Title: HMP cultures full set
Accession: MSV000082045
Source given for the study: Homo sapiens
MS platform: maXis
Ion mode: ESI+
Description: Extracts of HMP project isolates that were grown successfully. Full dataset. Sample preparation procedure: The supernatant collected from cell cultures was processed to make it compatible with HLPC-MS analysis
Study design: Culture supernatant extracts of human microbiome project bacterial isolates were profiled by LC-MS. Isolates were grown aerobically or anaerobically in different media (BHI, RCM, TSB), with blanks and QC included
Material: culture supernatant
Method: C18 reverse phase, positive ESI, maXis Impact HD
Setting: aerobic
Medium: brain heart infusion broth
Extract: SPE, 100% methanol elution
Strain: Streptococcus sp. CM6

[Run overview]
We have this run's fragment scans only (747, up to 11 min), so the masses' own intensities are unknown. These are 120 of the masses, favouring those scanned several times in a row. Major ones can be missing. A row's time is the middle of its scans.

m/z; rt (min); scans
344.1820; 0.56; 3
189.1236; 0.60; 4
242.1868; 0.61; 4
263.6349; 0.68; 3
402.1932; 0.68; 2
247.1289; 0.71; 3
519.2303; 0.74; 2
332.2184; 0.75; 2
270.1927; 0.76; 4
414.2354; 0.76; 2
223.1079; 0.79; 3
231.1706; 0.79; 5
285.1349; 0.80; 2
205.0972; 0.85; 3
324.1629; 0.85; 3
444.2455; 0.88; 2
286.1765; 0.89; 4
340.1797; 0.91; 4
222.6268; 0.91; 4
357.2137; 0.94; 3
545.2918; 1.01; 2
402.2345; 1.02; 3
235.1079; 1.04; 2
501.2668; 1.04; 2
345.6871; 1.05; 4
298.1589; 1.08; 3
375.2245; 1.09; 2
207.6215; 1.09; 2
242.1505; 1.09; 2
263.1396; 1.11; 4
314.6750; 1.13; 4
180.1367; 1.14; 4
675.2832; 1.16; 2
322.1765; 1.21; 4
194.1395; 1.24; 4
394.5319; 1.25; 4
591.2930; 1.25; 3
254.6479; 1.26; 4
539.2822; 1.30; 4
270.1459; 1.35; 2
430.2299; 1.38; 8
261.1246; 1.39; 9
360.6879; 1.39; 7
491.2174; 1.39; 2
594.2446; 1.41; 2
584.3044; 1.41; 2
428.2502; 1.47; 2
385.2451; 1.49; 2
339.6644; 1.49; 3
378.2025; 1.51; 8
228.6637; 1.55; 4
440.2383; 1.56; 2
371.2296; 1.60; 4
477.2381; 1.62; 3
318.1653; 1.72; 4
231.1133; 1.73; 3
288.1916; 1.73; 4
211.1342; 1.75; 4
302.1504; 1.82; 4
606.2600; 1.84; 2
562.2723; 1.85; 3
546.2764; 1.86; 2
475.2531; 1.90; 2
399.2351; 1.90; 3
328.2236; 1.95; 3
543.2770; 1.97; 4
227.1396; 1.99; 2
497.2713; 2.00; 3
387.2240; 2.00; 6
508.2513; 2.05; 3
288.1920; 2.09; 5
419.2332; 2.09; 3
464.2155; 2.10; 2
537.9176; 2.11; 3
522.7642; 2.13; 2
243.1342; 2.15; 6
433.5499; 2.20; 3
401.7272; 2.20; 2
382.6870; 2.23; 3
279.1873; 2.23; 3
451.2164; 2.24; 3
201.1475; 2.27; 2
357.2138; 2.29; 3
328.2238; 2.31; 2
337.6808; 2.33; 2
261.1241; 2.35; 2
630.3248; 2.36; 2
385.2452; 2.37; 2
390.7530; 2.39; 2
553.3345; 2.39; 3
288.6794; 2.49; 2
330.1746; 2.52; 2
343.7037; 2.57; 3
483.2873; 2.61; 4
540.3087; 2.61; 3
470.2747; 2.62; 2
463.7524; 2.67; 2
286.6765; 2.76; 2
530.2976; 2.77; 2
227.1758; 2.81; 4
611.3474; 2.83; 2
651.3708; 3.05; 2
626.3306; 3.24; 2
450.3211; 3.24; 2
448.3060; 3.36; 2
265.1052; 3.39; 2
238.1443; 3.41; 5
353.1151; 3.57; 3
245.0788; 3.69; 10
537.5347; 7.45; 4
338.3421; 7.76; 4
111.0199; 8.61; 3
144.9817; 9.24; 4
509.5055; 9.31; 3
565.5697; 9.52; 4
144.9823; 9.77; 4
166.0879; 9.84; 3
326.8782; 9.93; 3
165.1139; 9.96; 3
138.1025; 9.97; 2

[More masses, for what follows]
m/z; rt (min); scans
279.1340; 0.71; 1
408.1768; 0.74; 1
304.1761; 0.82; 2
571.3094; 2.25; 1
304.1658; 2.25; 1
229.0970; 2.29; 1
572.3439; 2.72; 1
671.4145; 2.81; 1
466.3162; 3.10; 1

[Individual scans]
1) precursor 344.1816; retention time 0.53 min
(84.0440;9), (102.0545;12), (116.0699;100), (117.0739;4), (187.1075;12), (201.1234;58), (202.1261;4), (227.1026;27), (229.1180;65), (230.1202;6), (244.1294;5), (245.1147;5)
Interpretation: Tentatively Val-Glu-Pro, CC(C)C(N)C(=O)NC(CCC(=O)O)C(=O)N1CCCC1C(=O)O or a related isomer (C15H25N3O6, [M+H]+). Likely class: Carboxylic acids and derivatives.
Annotated peaks: 244.1294 C10H18N3O4+; 229.1180 C10H17N2O4+; 227.1026 C10H15N2O4+; 201.1234 C9H17N2O3+; 187.1075 C8H15N2O3+; 116.0699 C5H10NO2+; 102.0545 C4H8NO2+; 84.0440 C4H6NO+

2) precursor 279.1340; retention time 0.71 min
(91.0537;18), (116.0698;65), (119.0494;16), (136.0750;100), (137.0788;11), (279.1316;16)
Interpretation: tyrosyl-proline, C14H18N2O4, [M+H]+, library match (level 2). SMILES Oc1ccc(CC(N)C(=O)N2CCCC2C(=O)O)cc1. Belongs to Organic acids and derivatives > Carboxylic acids and derivatives.
Annotated peaks: 279.1316 C14H19N2O4+ (precursor); 136.0750 C8H10NO+ tyrosine immonium; 119.0494 C8H7O+; 116.0698 C5H10NO2+; 91.0537 C7H7+ benzyl/tropylium

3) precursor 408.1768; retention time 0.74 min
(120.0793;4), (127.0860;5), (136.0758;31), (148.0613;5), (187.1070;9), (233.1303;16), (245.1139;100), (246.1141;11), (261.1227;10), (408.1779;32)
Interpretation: Likely Tyr-Pro-Glu, NC(Cc1ccc(O)cc1)C(=O)N1CCCC1C(=O)NC(CCC(=O)O)C(=O)O or a close isomer (C19H25N3O7, [M+H]+).
Annotated peaks: 408.1779 C19H26N3O7+ (precursor); 261.1227 C14H17N2O3+; 246.1141 C17H14N2+•; 245.1139 C10H17N2O5+; 233.1303 C18H17+; 187.1070 C8H15N2O3+; 136.0758 C8H10NO+; 127.0860 C6H11N2O+

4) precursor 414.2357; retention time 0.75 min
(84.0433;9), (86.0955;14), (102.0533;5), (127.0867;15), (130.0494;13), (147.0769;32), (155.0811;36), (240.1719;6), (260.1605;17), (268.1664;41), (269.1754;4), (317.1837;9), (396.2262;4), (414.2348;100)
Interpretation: Tentatively CC(C)CC(NC(=O)CNC(=O)C1CCCN1)C(=O)NC(CCC(N)=O)C(=O)O or a related isomer (C18H31N5O6, [M+H]+).
Annotated peaks: 414.2348 C18H32N5O6+ (precursor); 260.1605 C11H22N3O4+; 155.0811 C7H11N2O2+; 147.0769 C5H11N2O3+; 130.0494 C5H8NO3+; 127.0867 C6H11N2O+; 86.0955 C5H12N+; 84.0433 C4H6NO+
Structure candidates for C18H31N5O6 [M+H]+, most likely first: CC(C)CC(NC(=O)CNC(=O)C1CCCN1)C(=O)NC(CCC(N)=O)C(=O)O (0.23); CCC(C)C(NC(=O)CNC(=O)C1CCCN1)C(=O)NC(CCC(N)=O)C(=O)O (in silico) (0.04); none of these (0.73)

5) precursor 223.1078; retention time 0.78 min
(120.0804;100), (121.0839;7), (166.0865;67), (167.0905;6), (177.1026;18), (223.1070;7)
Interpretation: [M+H]+, C11H14N2O3, NCC(=O)NC(Cc1ccccc1)C(=O)O, Glycyl-L-phenylalanine [level 2]. Class: Carboxylic acids and derivatives.
Annotated peaks: 223.1070 C11H15N2O3+ (precursor); 177.1026 C10H13N2O+ loss of CH2O2; 166.0865 C9H12NO2+ loss of C2H3NO

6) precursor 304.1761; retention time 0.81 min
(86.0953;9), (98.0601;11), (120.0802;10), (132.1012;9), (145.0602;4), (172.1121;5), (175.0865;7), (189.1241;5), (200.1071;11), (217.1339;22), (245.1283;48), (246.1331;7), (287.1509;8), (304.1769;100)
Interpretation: Likely N=C(N)NCCCC1NC(=O)C(Cc2ccccc2)NC1=O or a close isomer (C15H21N5O2, [M+H]+). Likely class: Carboxylic acids and derivatives.
Annotated peaks: 304.1769 C15H22N5O2+ (precursor); 287.1509 C15H19N4O2+ loss of NH3; 245.1283 C14H17N2O2+ loss of CH5N3; 217.1339 C13H17N2O+ loss of C2H5N3O; 200.1071 C13H14NO+; 175.0865 C10H11N2O+; 172.1121 C12H14N+; 132.1012 C6H14NO2+; 98.0601 C5H8NO+; 86.0953 C5H12N+

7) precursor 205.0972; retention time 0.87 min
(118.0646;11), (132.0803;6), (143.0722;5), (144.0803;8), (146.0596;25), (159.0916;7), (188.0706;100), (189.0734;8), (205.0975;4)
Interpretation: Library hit: Tryptophan; C11H12N2O2; [M+H]+; NC(Cc1c[nH]c2ccccc12)C(=O)O. Could also be O=C(O)CNCc1c[nH]c2ccccc12.
Annotated peaks: 205.0975 C11H13N2O2+ (precursor); 188.0706 C11H10NO2+ loss of NH3; 159.0916 C10H11N2+ loss of CH2O2; 146.0596 C9H8NO+ loss of C2H5NO; 144.0803 C10H10N+ loss of CH3NO2; 132.0803 C9H10N+ loss of C2H3NO2; 118.0646 C8H8N+ loss of C3H5NO2

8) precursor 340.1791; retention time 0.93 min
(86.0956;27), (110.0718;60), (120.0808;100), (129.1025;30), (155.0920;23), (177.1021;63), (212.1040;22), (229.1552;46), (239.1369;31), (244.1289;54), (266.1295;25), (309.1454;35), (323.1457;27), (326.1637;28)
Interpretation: Tentatively Alogliptin, Cn1c(=O)cc(N2CCCC(N)C2)n(Cc2ccccc2C#N)c1=O or a related isomer (C18H21N5O2, [M+H]+). A better scan would help confirm this.
Annotated peaks: 239.1369 C10H17N5O2+•; 229.1552 C14H19N3+•; 212.1040 C12H12N4+•; 177.1021 C10H13N2O+; 155.0920 C6H11N4O+; 129.1025 C6H13N2O+; 110.0718 C5H8N3+; 86.0956 C5H12N+
Structure candidates for C18H21N5O2 [M+H]+, most likely first: Alogliptin, Cn1c(=O)cc(N2CCCC(N)C2)n(Cc2ccccc2C#N)c1=O (0.36); none of these (0.64)

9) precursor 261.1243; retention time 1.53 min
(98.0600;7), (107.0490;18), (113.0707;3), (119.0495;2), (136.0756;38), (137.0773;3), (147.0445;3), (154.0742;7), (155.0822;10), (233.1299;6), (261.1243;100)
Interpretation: Tentative: cyclo(tyrosyl-prolyl) (C14H16N2O3, [M+H]+), O=C1C(Cc2ccc(O)cc2)N=C(O)C2CCCN12, or a close isomer.
Annotated peaks: 261.1243 C14H17N2O3+ (precursor); 155.0822 C7H11N2O2+; 154.0742 C7H10N2O2+•; 147.0445 C9H7O2+; 136.0756 C8H10NO+; 119.0495 C8H7O+; 113.0707 C5H9N2O+; 107.0490 C7H7O+; 98.0600 C5H8NO+

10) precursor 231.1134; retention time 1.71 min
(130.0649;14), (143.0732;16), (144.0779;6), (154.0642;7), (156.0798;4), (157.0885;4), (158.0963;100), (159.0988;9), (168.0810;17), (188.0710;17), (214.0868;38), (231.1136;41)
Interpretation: Putatively Tetrahydroharman-3-carboxylic acid (C13H14N2O2, [M+H]+): CC1NC(C(=O)O)Cc2c1[nH]c1ccccc21. Class: Harmala alkaloids.
Annotated peaks: 231.1136 C13H15N2O2+ (precursor); 214.0868 C13H12NO2+ loss of NH3; 188.0710 C11H10NO2+ loss of C2H5N; 168.0810 C12H10N+ loss of CH5NO2; 158.0963 C11H12N+ loss of C2H3NO2; 156.0798 C11H10N+ loss of C2H5NO2; 154.0642 C11H8N+ loss of C2H7NO2; 143.0732 C10H9N+•; 130.0649 C9H8N+ indolylmethyl (quinolinium)

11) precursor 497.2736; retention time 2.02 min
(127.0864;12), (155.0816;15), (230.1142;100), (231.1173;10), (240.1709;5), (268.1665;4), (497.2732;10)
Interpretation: Tentatively CCC(C)C(NC(=O)C1CCCN1C(=O)CN)C(=O)N1CCCC1C(=O)NC(CC(N)=O)C(=O)O or a related isomer (C22H36N6O7, [M+H]+). Likely class: Polypeptides.
Annotated peaks: 497.2732 C22H37N6O7+ (precursor); 240.1709 C12H22N3O2+; 155.0816 C7H11N2O2+; 127.0864 C6H11N2O+

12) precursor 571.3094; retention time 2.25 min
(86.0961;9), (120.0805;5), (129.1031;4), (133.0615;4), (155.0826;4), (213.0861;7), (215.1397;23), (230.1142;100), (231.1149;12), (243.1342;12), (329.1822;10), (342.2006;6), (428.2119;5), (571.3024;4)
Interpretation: Tentatively CCC(C)C(NC(=O)C(N)CCC(=O)O)C(=O)NC(C(=O)N1CCCC1C(=O)NC(CC(N)=O)C(=O)O)C(C)C or a related isomer (C25H42N6O9, [M+H]+).
Annotated peaks: 571.3024 C25H43N6O9+ (precursor); 428.2119 C18H30N5O7+; 342.2006 C16H28N3O5+; 215.1397 C10H19N2O3+; 133.0615 C4H9N2O3+; 129.1031 C6H13N2O+; 86.0961 C5H12N+
Structure candidates for C25H42N6O9 [M+H]+, most likely first: CCC(C)C(NC(=O)C(N)CCC(=O)O)C(=O)NC(C(=O)N1CCCC1C(=O)NC(CC(N)=O)C(=O)O)C(C)C (0.13); none of these (0.87)

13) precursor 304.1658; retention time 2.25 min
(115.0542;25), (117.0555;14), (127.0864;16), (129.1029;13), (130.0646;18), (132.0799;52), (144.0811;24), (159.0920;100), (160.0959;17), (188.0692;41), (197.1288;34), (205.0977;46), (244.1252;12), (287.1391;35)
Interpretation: Tentatively tryptophylvaline, CC(C)C(NC(=O)C(N)Cc1c[nH]c2ccccc12)C(=O)O or a related isomer (C16H21N3O3, [M+H]+). Likely class: Carboxylic acids and derivatives.
Annotated peaks: 287.1391 C16H19N2O3+ loss of NH3; 205.0977 C11H13N2O2+ loss of C5H9NO; 197.1288 C10H17N2O2+; 188.0692 C11H10NO2+; 159.0920 C10H11N2+; 144.0811 C10H10N+; 132.0799 C9H10N+; 130.0646 C9H8N+; 129.1029 C6H13N2O+; 127.0864 C6H11N2O+; 117.0555 C5H9O3+; 115.0542 C9H7+

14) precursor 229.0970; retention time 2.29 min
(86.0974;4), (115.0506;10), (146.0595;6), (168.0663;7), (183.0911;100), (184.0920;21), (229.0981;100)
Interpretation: [M+H]+ of C13H12N2O2, probably CC1=NC(C(=O)O)Cc2c1[nH]c1ccccc21.
Annotated peaks: 229.0981 C13H13N2O2+ (precursor); 183.0911 C12H11N2+ loss of CH2O2; 146.0595 C9H8NO+ loss of C4H5NO; 115.0506 C4H7N2O2+
Structure candidates for C13H12N2O2 [M+H]+, most likely first: CC1=NC(C(=O)O)Cc2c1[nH]c1ccccc21 (0.71); none of these (0.29)

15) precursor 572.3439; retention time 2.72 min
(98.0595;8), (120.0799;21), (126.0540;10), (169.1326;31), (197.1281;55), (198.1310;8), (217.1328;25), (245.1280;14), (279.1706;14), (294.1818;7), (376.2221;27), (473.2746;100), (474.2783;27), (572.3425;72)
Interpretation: Tentatively CC(C)CC(NC(=O)C(Cc1ccccc1)NC(=O)C1CCCN1C(=O)C1CCCN1C(=O)C(N)C(C)C)C(=O)O or a related isomer (C30H45N5O6, [M+H]+).
Annotated peaks: 572.3425 C30H46N5O6+ (precursor); 473.2746 C25H37N4O5+ loss of C5H9NO; 376.2221 C20H30N3O4+; 279.1706 C15H23N2O3+; 245.1280 C14H17N2O2+; 217.1328 C13H17N2O+; 197.1281 C10H17N2O2+; 169.1326 C9H17N2O+; 126.0540 C6H8NO2+; 98.0595 C5H8NO+

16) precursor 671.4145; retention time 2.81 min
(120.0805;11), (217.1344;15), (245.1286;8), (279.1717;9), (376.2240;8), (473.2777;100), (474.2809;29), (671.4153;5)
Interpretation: Tentatively CC(C)CC(NC(=O)C(Cc1ccccc1)NC(=O)C1CCCN1C(=O)C1CCCN1C(=O)C(NC(=O)C(N)C(C)C)C(C)C)C(=O)O or a related isomer (C35H54N6O7, [M+H]+). Likely class: Polypeptides.
Annotated peaks: 671.4153 C35H55N6O7+ (precursor); 473.2777 C25H37N4O5+; 245.1286 C14H17N2O2+; 217.1344 C13H17N2O+

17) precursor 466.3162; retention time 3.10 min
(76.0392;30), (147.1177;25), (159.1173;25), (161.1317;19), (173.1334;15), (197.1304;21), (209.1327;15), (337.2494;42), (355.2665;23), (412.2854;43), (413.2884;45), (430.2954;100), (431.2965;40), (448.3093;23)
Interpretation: Likely glycohyocholic acid, CC(CCC(=O)NCC(=O)O)C1CCC2C3C(O)C(O)C4CC(O)CCC4(C)C3CCC12C or a close isomer (C26H43NO6, [M+H]+). Likely class: Steroids and steroid derivatives.
Annotated peaks: 430.2954 C26H40NO4+ loss of 2 H2O; 413.2884 C23H41O6+ loss of C3H3N; 412.2854 C26H38NO3+ loss of 3 H2O; 337.2494 C24H33O+; 209.1327 C16H17+; 197.1304 C15H17+; 161.1317 C12H17+; 159.1173 C12H15+; 76.0392 C2H6NO2+
Structure candidates for C26H43NO6 [M+H]+, most likely first: glycohyocholic acid, CC(CCC(=O)NCC(=O)O)C1CCC2C3C(O)C(O)C4CC(O)CCC4(C)C3CCC12C (0.08); CC(CCC(=O)NCC(=O)O)C1CCC2C3(O)CCC4CC(O)CCC4(C)C3CC(O)C12C (0.04); none of these (0.88)

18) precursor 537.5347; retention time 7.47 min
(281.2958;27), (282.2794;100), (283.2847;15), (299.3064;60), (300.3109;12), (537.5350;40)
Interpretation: Tentatively N-[2-(hexadecanoylamino)ethyl]hexadecanamide, CCCCCCCCCCCCCCCC(=O)NCCNC(=O)CCCCCCCCCCCCCCC or a related isomer (C34H68N2O2, [M+H]+). Likely class: Fatty Acyls.
Annotated peaks: 537.5350 C34H69N2O2+ (precursor); 299.3064 C18H39N2O+; 282.2794 C18H36NO+; 281.2958 C18H37N2+

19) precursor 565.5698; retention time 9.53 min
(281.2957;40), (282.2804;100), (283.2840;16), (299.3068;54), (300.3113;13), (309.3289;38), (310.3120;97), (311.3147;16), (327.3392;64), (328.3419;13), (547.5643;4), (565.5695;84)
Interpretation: Likely N-[2-(hexadecanoylamino)ethyl]octadecanamide, CCCCCCCCCCCCCCCCCC(=O)NCCNC(=O)CCCCCCCCCCCCCCC or a close isomer (C36H72N2O2, [M+H]+). Likely class: Fatty Acyls.
Annotated peaks: 565.5695 C36H73N2O2+ (precursor); 310.3120 C20H40NO+; 299.3068 C18H39N2O+; 282.2804 C18H36NO+; 281.2957 C18H37N2+

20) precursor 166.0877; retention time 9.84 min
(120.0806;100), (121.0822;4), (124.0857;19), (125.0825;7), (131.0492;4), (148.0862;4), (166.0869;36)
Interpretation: [M+H]+ of C9H11NO2, probably Phenylalanine, NC(Cc1ccccc1)C(=O)O. Likely class: Carboxylic acids and derivatives.
Annotated peaks: 166.0869 C9H12NO2+ (precursor); 131.0492 C9H7O+ loss of H2O + NH3
Structure candidates for C9H11NO2 [M+H]+, most likely first: Phenylalanine, NC(Cc1ccccc1)C(=O)O (0.88); none of these (0.12)

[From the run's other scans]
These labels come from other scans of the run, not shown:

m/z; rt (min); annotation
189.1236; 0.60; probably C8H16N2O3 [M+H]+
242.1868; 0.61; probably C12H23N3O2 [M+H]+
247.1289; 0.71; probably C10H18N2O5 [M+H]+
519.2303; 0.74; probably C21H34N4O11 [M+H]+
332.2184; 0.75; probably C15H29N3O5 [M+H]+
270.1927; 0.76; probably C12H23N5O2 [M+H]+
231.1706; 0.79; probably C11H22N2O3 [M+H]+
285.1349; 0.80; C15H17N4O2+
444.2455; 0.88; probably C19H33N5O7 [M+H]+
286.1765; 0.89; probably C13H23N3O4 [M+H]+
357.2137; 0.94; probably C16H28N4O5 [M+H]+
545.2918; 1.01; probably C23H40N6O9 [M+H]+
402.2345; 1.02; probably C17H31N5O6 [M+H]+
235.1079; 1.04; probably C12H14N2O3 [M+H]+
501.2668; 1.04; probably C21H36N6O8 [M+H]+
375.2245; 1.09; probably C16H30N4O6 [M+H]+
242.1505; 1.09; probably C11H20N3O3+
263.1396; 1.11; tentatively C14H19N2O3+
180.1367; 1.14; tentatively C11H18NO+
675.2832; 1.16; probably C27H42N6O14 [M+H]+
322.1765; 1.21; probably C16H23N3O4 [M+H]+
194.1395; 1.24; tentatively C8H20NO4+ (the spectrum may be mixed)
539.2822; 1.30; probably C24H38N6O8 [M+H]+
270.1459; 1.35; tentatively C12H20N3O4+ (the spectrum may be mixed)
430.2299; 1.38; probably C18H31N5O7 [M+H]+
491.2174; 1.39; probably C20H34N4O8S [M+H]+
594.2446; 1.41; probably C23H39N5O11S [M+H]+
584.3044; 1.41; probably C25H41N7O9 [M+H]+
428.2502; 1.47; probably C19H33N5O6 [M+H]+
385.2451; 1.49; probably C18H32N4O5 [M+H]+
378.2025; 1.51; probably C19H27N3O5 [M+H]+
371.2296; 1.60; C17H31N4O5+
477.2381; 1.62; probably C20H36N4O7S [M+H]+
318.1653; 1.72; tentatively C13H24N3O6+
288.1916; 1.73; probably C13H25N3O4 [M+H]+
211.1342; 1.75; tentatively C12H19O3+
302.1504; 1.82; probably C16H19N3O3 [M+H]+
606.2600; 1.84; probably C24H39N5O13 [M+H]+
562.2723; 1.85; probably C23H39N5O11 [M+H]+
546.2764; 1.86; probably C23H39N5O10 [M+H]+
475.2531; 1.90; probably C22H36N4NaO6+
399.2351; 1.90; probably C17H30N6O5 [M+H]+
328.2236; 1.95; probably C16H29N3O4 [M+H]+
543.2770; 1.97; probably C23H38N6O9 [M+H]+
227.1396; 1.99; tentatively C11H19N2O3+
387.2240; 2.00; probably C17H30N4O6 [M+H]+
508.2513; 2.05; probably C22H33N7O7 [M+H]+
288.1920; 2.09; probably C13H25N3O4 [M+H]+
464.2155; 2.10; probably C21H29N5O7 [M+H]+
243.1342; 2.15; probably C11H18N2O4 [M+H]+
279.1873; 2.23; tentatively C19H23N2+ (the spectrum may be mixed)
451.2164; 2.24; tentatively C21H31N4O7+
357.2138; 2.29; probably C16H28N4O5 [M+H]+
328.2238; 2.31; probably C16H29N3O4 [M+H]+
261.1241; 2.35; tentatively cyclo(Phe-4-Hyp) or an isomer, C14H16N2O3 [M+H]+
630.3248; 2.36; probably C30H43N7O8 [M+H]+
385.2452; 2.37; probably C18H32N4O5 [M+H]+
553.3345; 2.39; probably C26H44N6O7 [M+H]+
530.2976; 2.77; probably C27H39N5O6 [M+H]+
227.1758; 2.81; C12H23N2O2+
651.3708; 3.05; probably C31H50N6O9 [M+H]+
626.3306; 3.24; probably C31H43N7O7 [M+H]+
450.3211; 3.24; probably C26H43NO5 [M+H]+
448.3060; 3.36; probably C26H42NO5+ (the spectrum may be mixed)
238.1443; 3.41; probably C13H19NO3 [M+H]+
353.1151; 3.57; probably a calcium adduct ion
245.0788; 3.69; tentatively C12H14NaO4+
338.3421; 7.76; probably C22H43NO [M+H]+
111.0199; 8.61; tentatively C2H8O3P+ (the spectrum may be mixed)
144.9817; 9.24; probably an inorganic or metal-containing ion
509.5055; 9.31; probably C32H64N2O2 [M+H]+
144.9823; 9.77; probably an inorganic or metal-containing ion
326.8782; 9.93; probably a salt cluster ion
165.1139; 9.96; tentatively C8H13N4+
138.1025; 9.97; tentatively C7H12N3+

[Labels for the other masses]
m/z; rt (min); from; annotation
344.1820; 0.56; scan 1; tentatively Val-Glu-Pro or an isomer, C15H25N3O6 [M+H]+
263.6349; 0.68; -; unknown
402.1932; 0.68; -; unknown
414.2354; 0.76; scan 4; tentatively CC(C)CC(NC(=O)CNC(=O)C1CCCN1)C(=O)NC(CCC(N)=O)C(=O)O or an isomer, C18H31N5O6 [M+H]+
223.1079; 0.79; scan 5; putatively Glycyl-L-phenylalanine, C11H14N2O3 [M+H]+
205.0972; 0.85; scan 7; putatively Tryptophan or an isomer, C11H12N2O2 [M+H]+
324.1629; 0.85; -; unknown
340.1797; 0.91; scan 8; tentatively Alogliptin or an isomer, C18H21N5O2 [M+H]+
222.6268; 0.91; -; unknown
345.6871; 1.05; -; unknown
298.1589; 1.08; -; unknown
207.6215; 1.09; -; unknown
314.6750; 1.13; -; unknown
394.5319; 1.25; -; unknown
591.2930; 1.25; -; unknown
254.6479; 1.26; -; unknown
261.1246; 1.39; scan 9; tentatively cyclo(tyrosyl-prolyl) or an isomer, C14H16N2O3 [M+H]+
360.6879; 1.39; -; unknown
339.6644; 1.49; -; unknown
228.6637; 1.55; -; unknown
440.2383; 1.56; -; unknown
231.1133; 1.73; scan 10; putatively Tetrahydroharman-3-carboxylic acid, C13H14N2O2 [M+H]+
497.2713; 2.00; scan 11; tentatively CCC(C)C(NC(=O)C1CCCN1C(=O)CN)C(=O)N1CCCC1C(=O)NC(CC(N)=O)C(=O)O or an isomer, C22H36N6O7 [M+H]+
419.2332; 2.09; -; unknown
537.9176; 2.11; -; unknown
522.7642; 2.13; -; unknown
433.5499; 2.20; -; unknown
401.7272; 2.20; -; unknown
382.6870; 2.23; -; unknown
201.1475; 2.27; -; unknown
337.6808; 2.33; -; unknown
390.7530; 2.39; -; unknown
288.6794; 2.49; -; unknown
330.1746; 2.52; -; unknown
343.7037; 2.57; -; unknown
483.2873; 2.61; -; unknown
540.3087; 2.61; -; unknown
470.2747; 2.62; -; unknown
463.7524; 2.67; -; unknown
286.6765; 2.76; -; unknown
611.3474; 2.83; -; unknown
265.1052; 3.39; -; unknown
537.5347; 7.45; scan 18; tentatively N-[2-(hexadecanoylamino)ethyl]hexadecanamide or an isomer, C34H68N2O2 [M+H]+, usually a lab contaminant
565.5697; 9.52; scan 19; likely N-[2-(hexadecanoylamino)ethyl]octadecanamide or an isomer, C36H72N2O2 [M+H]+, usually a lab contaminant
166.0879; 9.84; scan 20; likely Phenylalanine, C9H11NO2 [M+H]+
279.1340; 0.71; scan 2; putatively tyrosyl-proline, C14H18N2O4 [M+H]+
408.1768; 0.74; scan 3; likely Tyr-Pro-Glu or an isomer, C19H25N3O7 [M+H]+
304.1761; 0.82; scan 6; likely N=C(N)NCCCC1NC(=O)C(Cc2ccccc2)NC1=O or an isomer, C15H21N5O2 [M+H]+
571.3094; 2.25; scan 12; tentatively CCC(C)C(NC(=O)C(N)CCC(=O)O)C(=O)NC(C(=O)N1CCCC1C(=O)NC(CC(N)=O)C(=O)O)C(C)C or an isomer, C25H42N6O9 [M+H]+
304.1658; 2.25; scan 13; tentatively tryptophylvaline or an isomer, C16H21N3O3 [M+H]+
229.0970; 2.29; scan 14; likely CC1=NC(C(=O)O)Cc2c1[nH]c1ccccc21, C13H12N2O2 [M+H]+
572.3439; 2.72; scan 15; tentatively CC(C)CC(NC(=O)C(Cc1ccccc1)NC(=O)C1CCCN1C(=O)C1CCCN1C(=O)C(N)C(C)C)C(=O)O or an isomer, C30H45N5O6 [M+H]+
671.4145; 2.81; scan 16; tentatively CC(C)CC(NC(=O)C(Cc1ccccc1)NC(=O)C1CCCN1C(=O)C1CCCN1C(=O)C(NC(=O)C(N)C(C)C)C(C)C)C(=O)O or an isomer, C35H54N6O7 [M+H]+
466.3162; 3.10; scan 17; likely glycohyocholic acid or an isomer, C26H43NO6 [M+H]+

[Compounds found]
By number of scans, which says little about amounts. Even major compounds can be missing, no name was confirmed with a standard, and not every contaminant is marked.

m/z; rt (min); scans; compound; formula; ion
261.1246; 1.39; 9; tentatively cyclo(tyrosyl-prolyl) or an isomer; C14H16N2O3; [M+H]+
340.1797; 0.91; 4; tentatively Alogliptin or an isomer; C18H21N5O2; [M+H]+
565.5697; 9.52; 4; likely N-[2-(hexadecanoylamino)ethyl]octadecanamide or an isomer, usually a lab contaminant; C36H72N2O2; [M+H]+
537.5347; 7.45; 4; tentatively N-[2-(hexadecanoylamino)ethyl]hexadecanamide or an isomer, usually a lab contaminant; C34H68N2O2; [M+H]+
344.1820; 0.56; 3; tentatively Val-Glu-Pro or an isomer; C15H25N3O6; [M+H]+
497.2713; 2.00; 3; tentatively CCC(C)C(NC(=O)C1CCCN1C(=O)CN)C(=O)N1CCCC1C(=O)NC(CC(N)=O)C(=O)O or an isomer; C22H36N6O7; [M+H]+
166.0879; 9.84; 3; likely Phenylalanine; C9H11NO2; [M+H]+
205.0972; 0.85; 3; putatively Tryptophan or an isomer; C11H12N2O2; [M+H]+
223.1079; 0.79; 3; putatively Glycyl-L-phenylalanine; C11H14N2O3; [M+H]+
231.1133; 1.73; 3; putatively Tetrahydroharman-3-carboxylic acid; C13H14N2O2; [M+H]+
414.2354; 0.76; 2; tentatively CC(C)CC(NC(=O)CNC(=O)C1CCCN1)C(=O)NC(CCC(N)=O)C(=O)O or an isomer; C18H31N5O6; [M+H]+
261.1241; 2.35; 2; tentatively cyclo(Phe-4-Hyp) or an isomer; C14H16N2O3; [M+H]+
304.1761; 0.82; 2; likely N=C(N)NCCCC1NC(=O)C(Cc2ccccc2)NC1=O or an isomer; C15H21N5O2; [M+H]+
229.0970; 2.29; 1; likely CC1=NC(C(=O)O)Cc2c1[nH]c1ccccc21; C13H12N2O2; [M+H]+
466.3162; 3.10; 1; likely glycohyocholic acid or an isomer; C26H43NO6; [M+H]+
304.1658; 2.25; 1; tentatively tryptophylvaline or an isomer; C16H21N3O3; [M+H]+
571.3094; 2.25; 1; tentatively CCC(C)C(NC(=O)C(N)CCC(=O)O)C(=O)NC(C(=O)N1CCCC1C(=O)NC(CC(N)=O)C(=O)O)C(C)C or an isomer; C25H42N6O9; [M+H]+
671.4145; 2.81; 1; tentatively CC(C)CC(NC(=O)C(Cc1ccccc1)NC(=O)C1CCCN1C(=O)C1CCCN1C(=O)C(NC(=O)C(N)C(C)C)C(C)C)C(=O)O or an isomer; C35H54N6O7; [M+H]+
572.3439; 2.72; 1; tentatively CC(C)CC(NC(=O)C(Cc1ccccc1)NC(=O)C1CCCN1C(=O)C1CCCN1C(=O)C(N)C(C)C)C(=O)O or an isomer; C30H45N5O6; [M+H]+
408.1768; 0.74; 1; likely Tyr-Pro-Glu or an isomer; C19H25N3O7; [M+H]+
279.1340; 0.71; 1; putatively tyrosyl-proline; C14H18N2O4; [M+H]+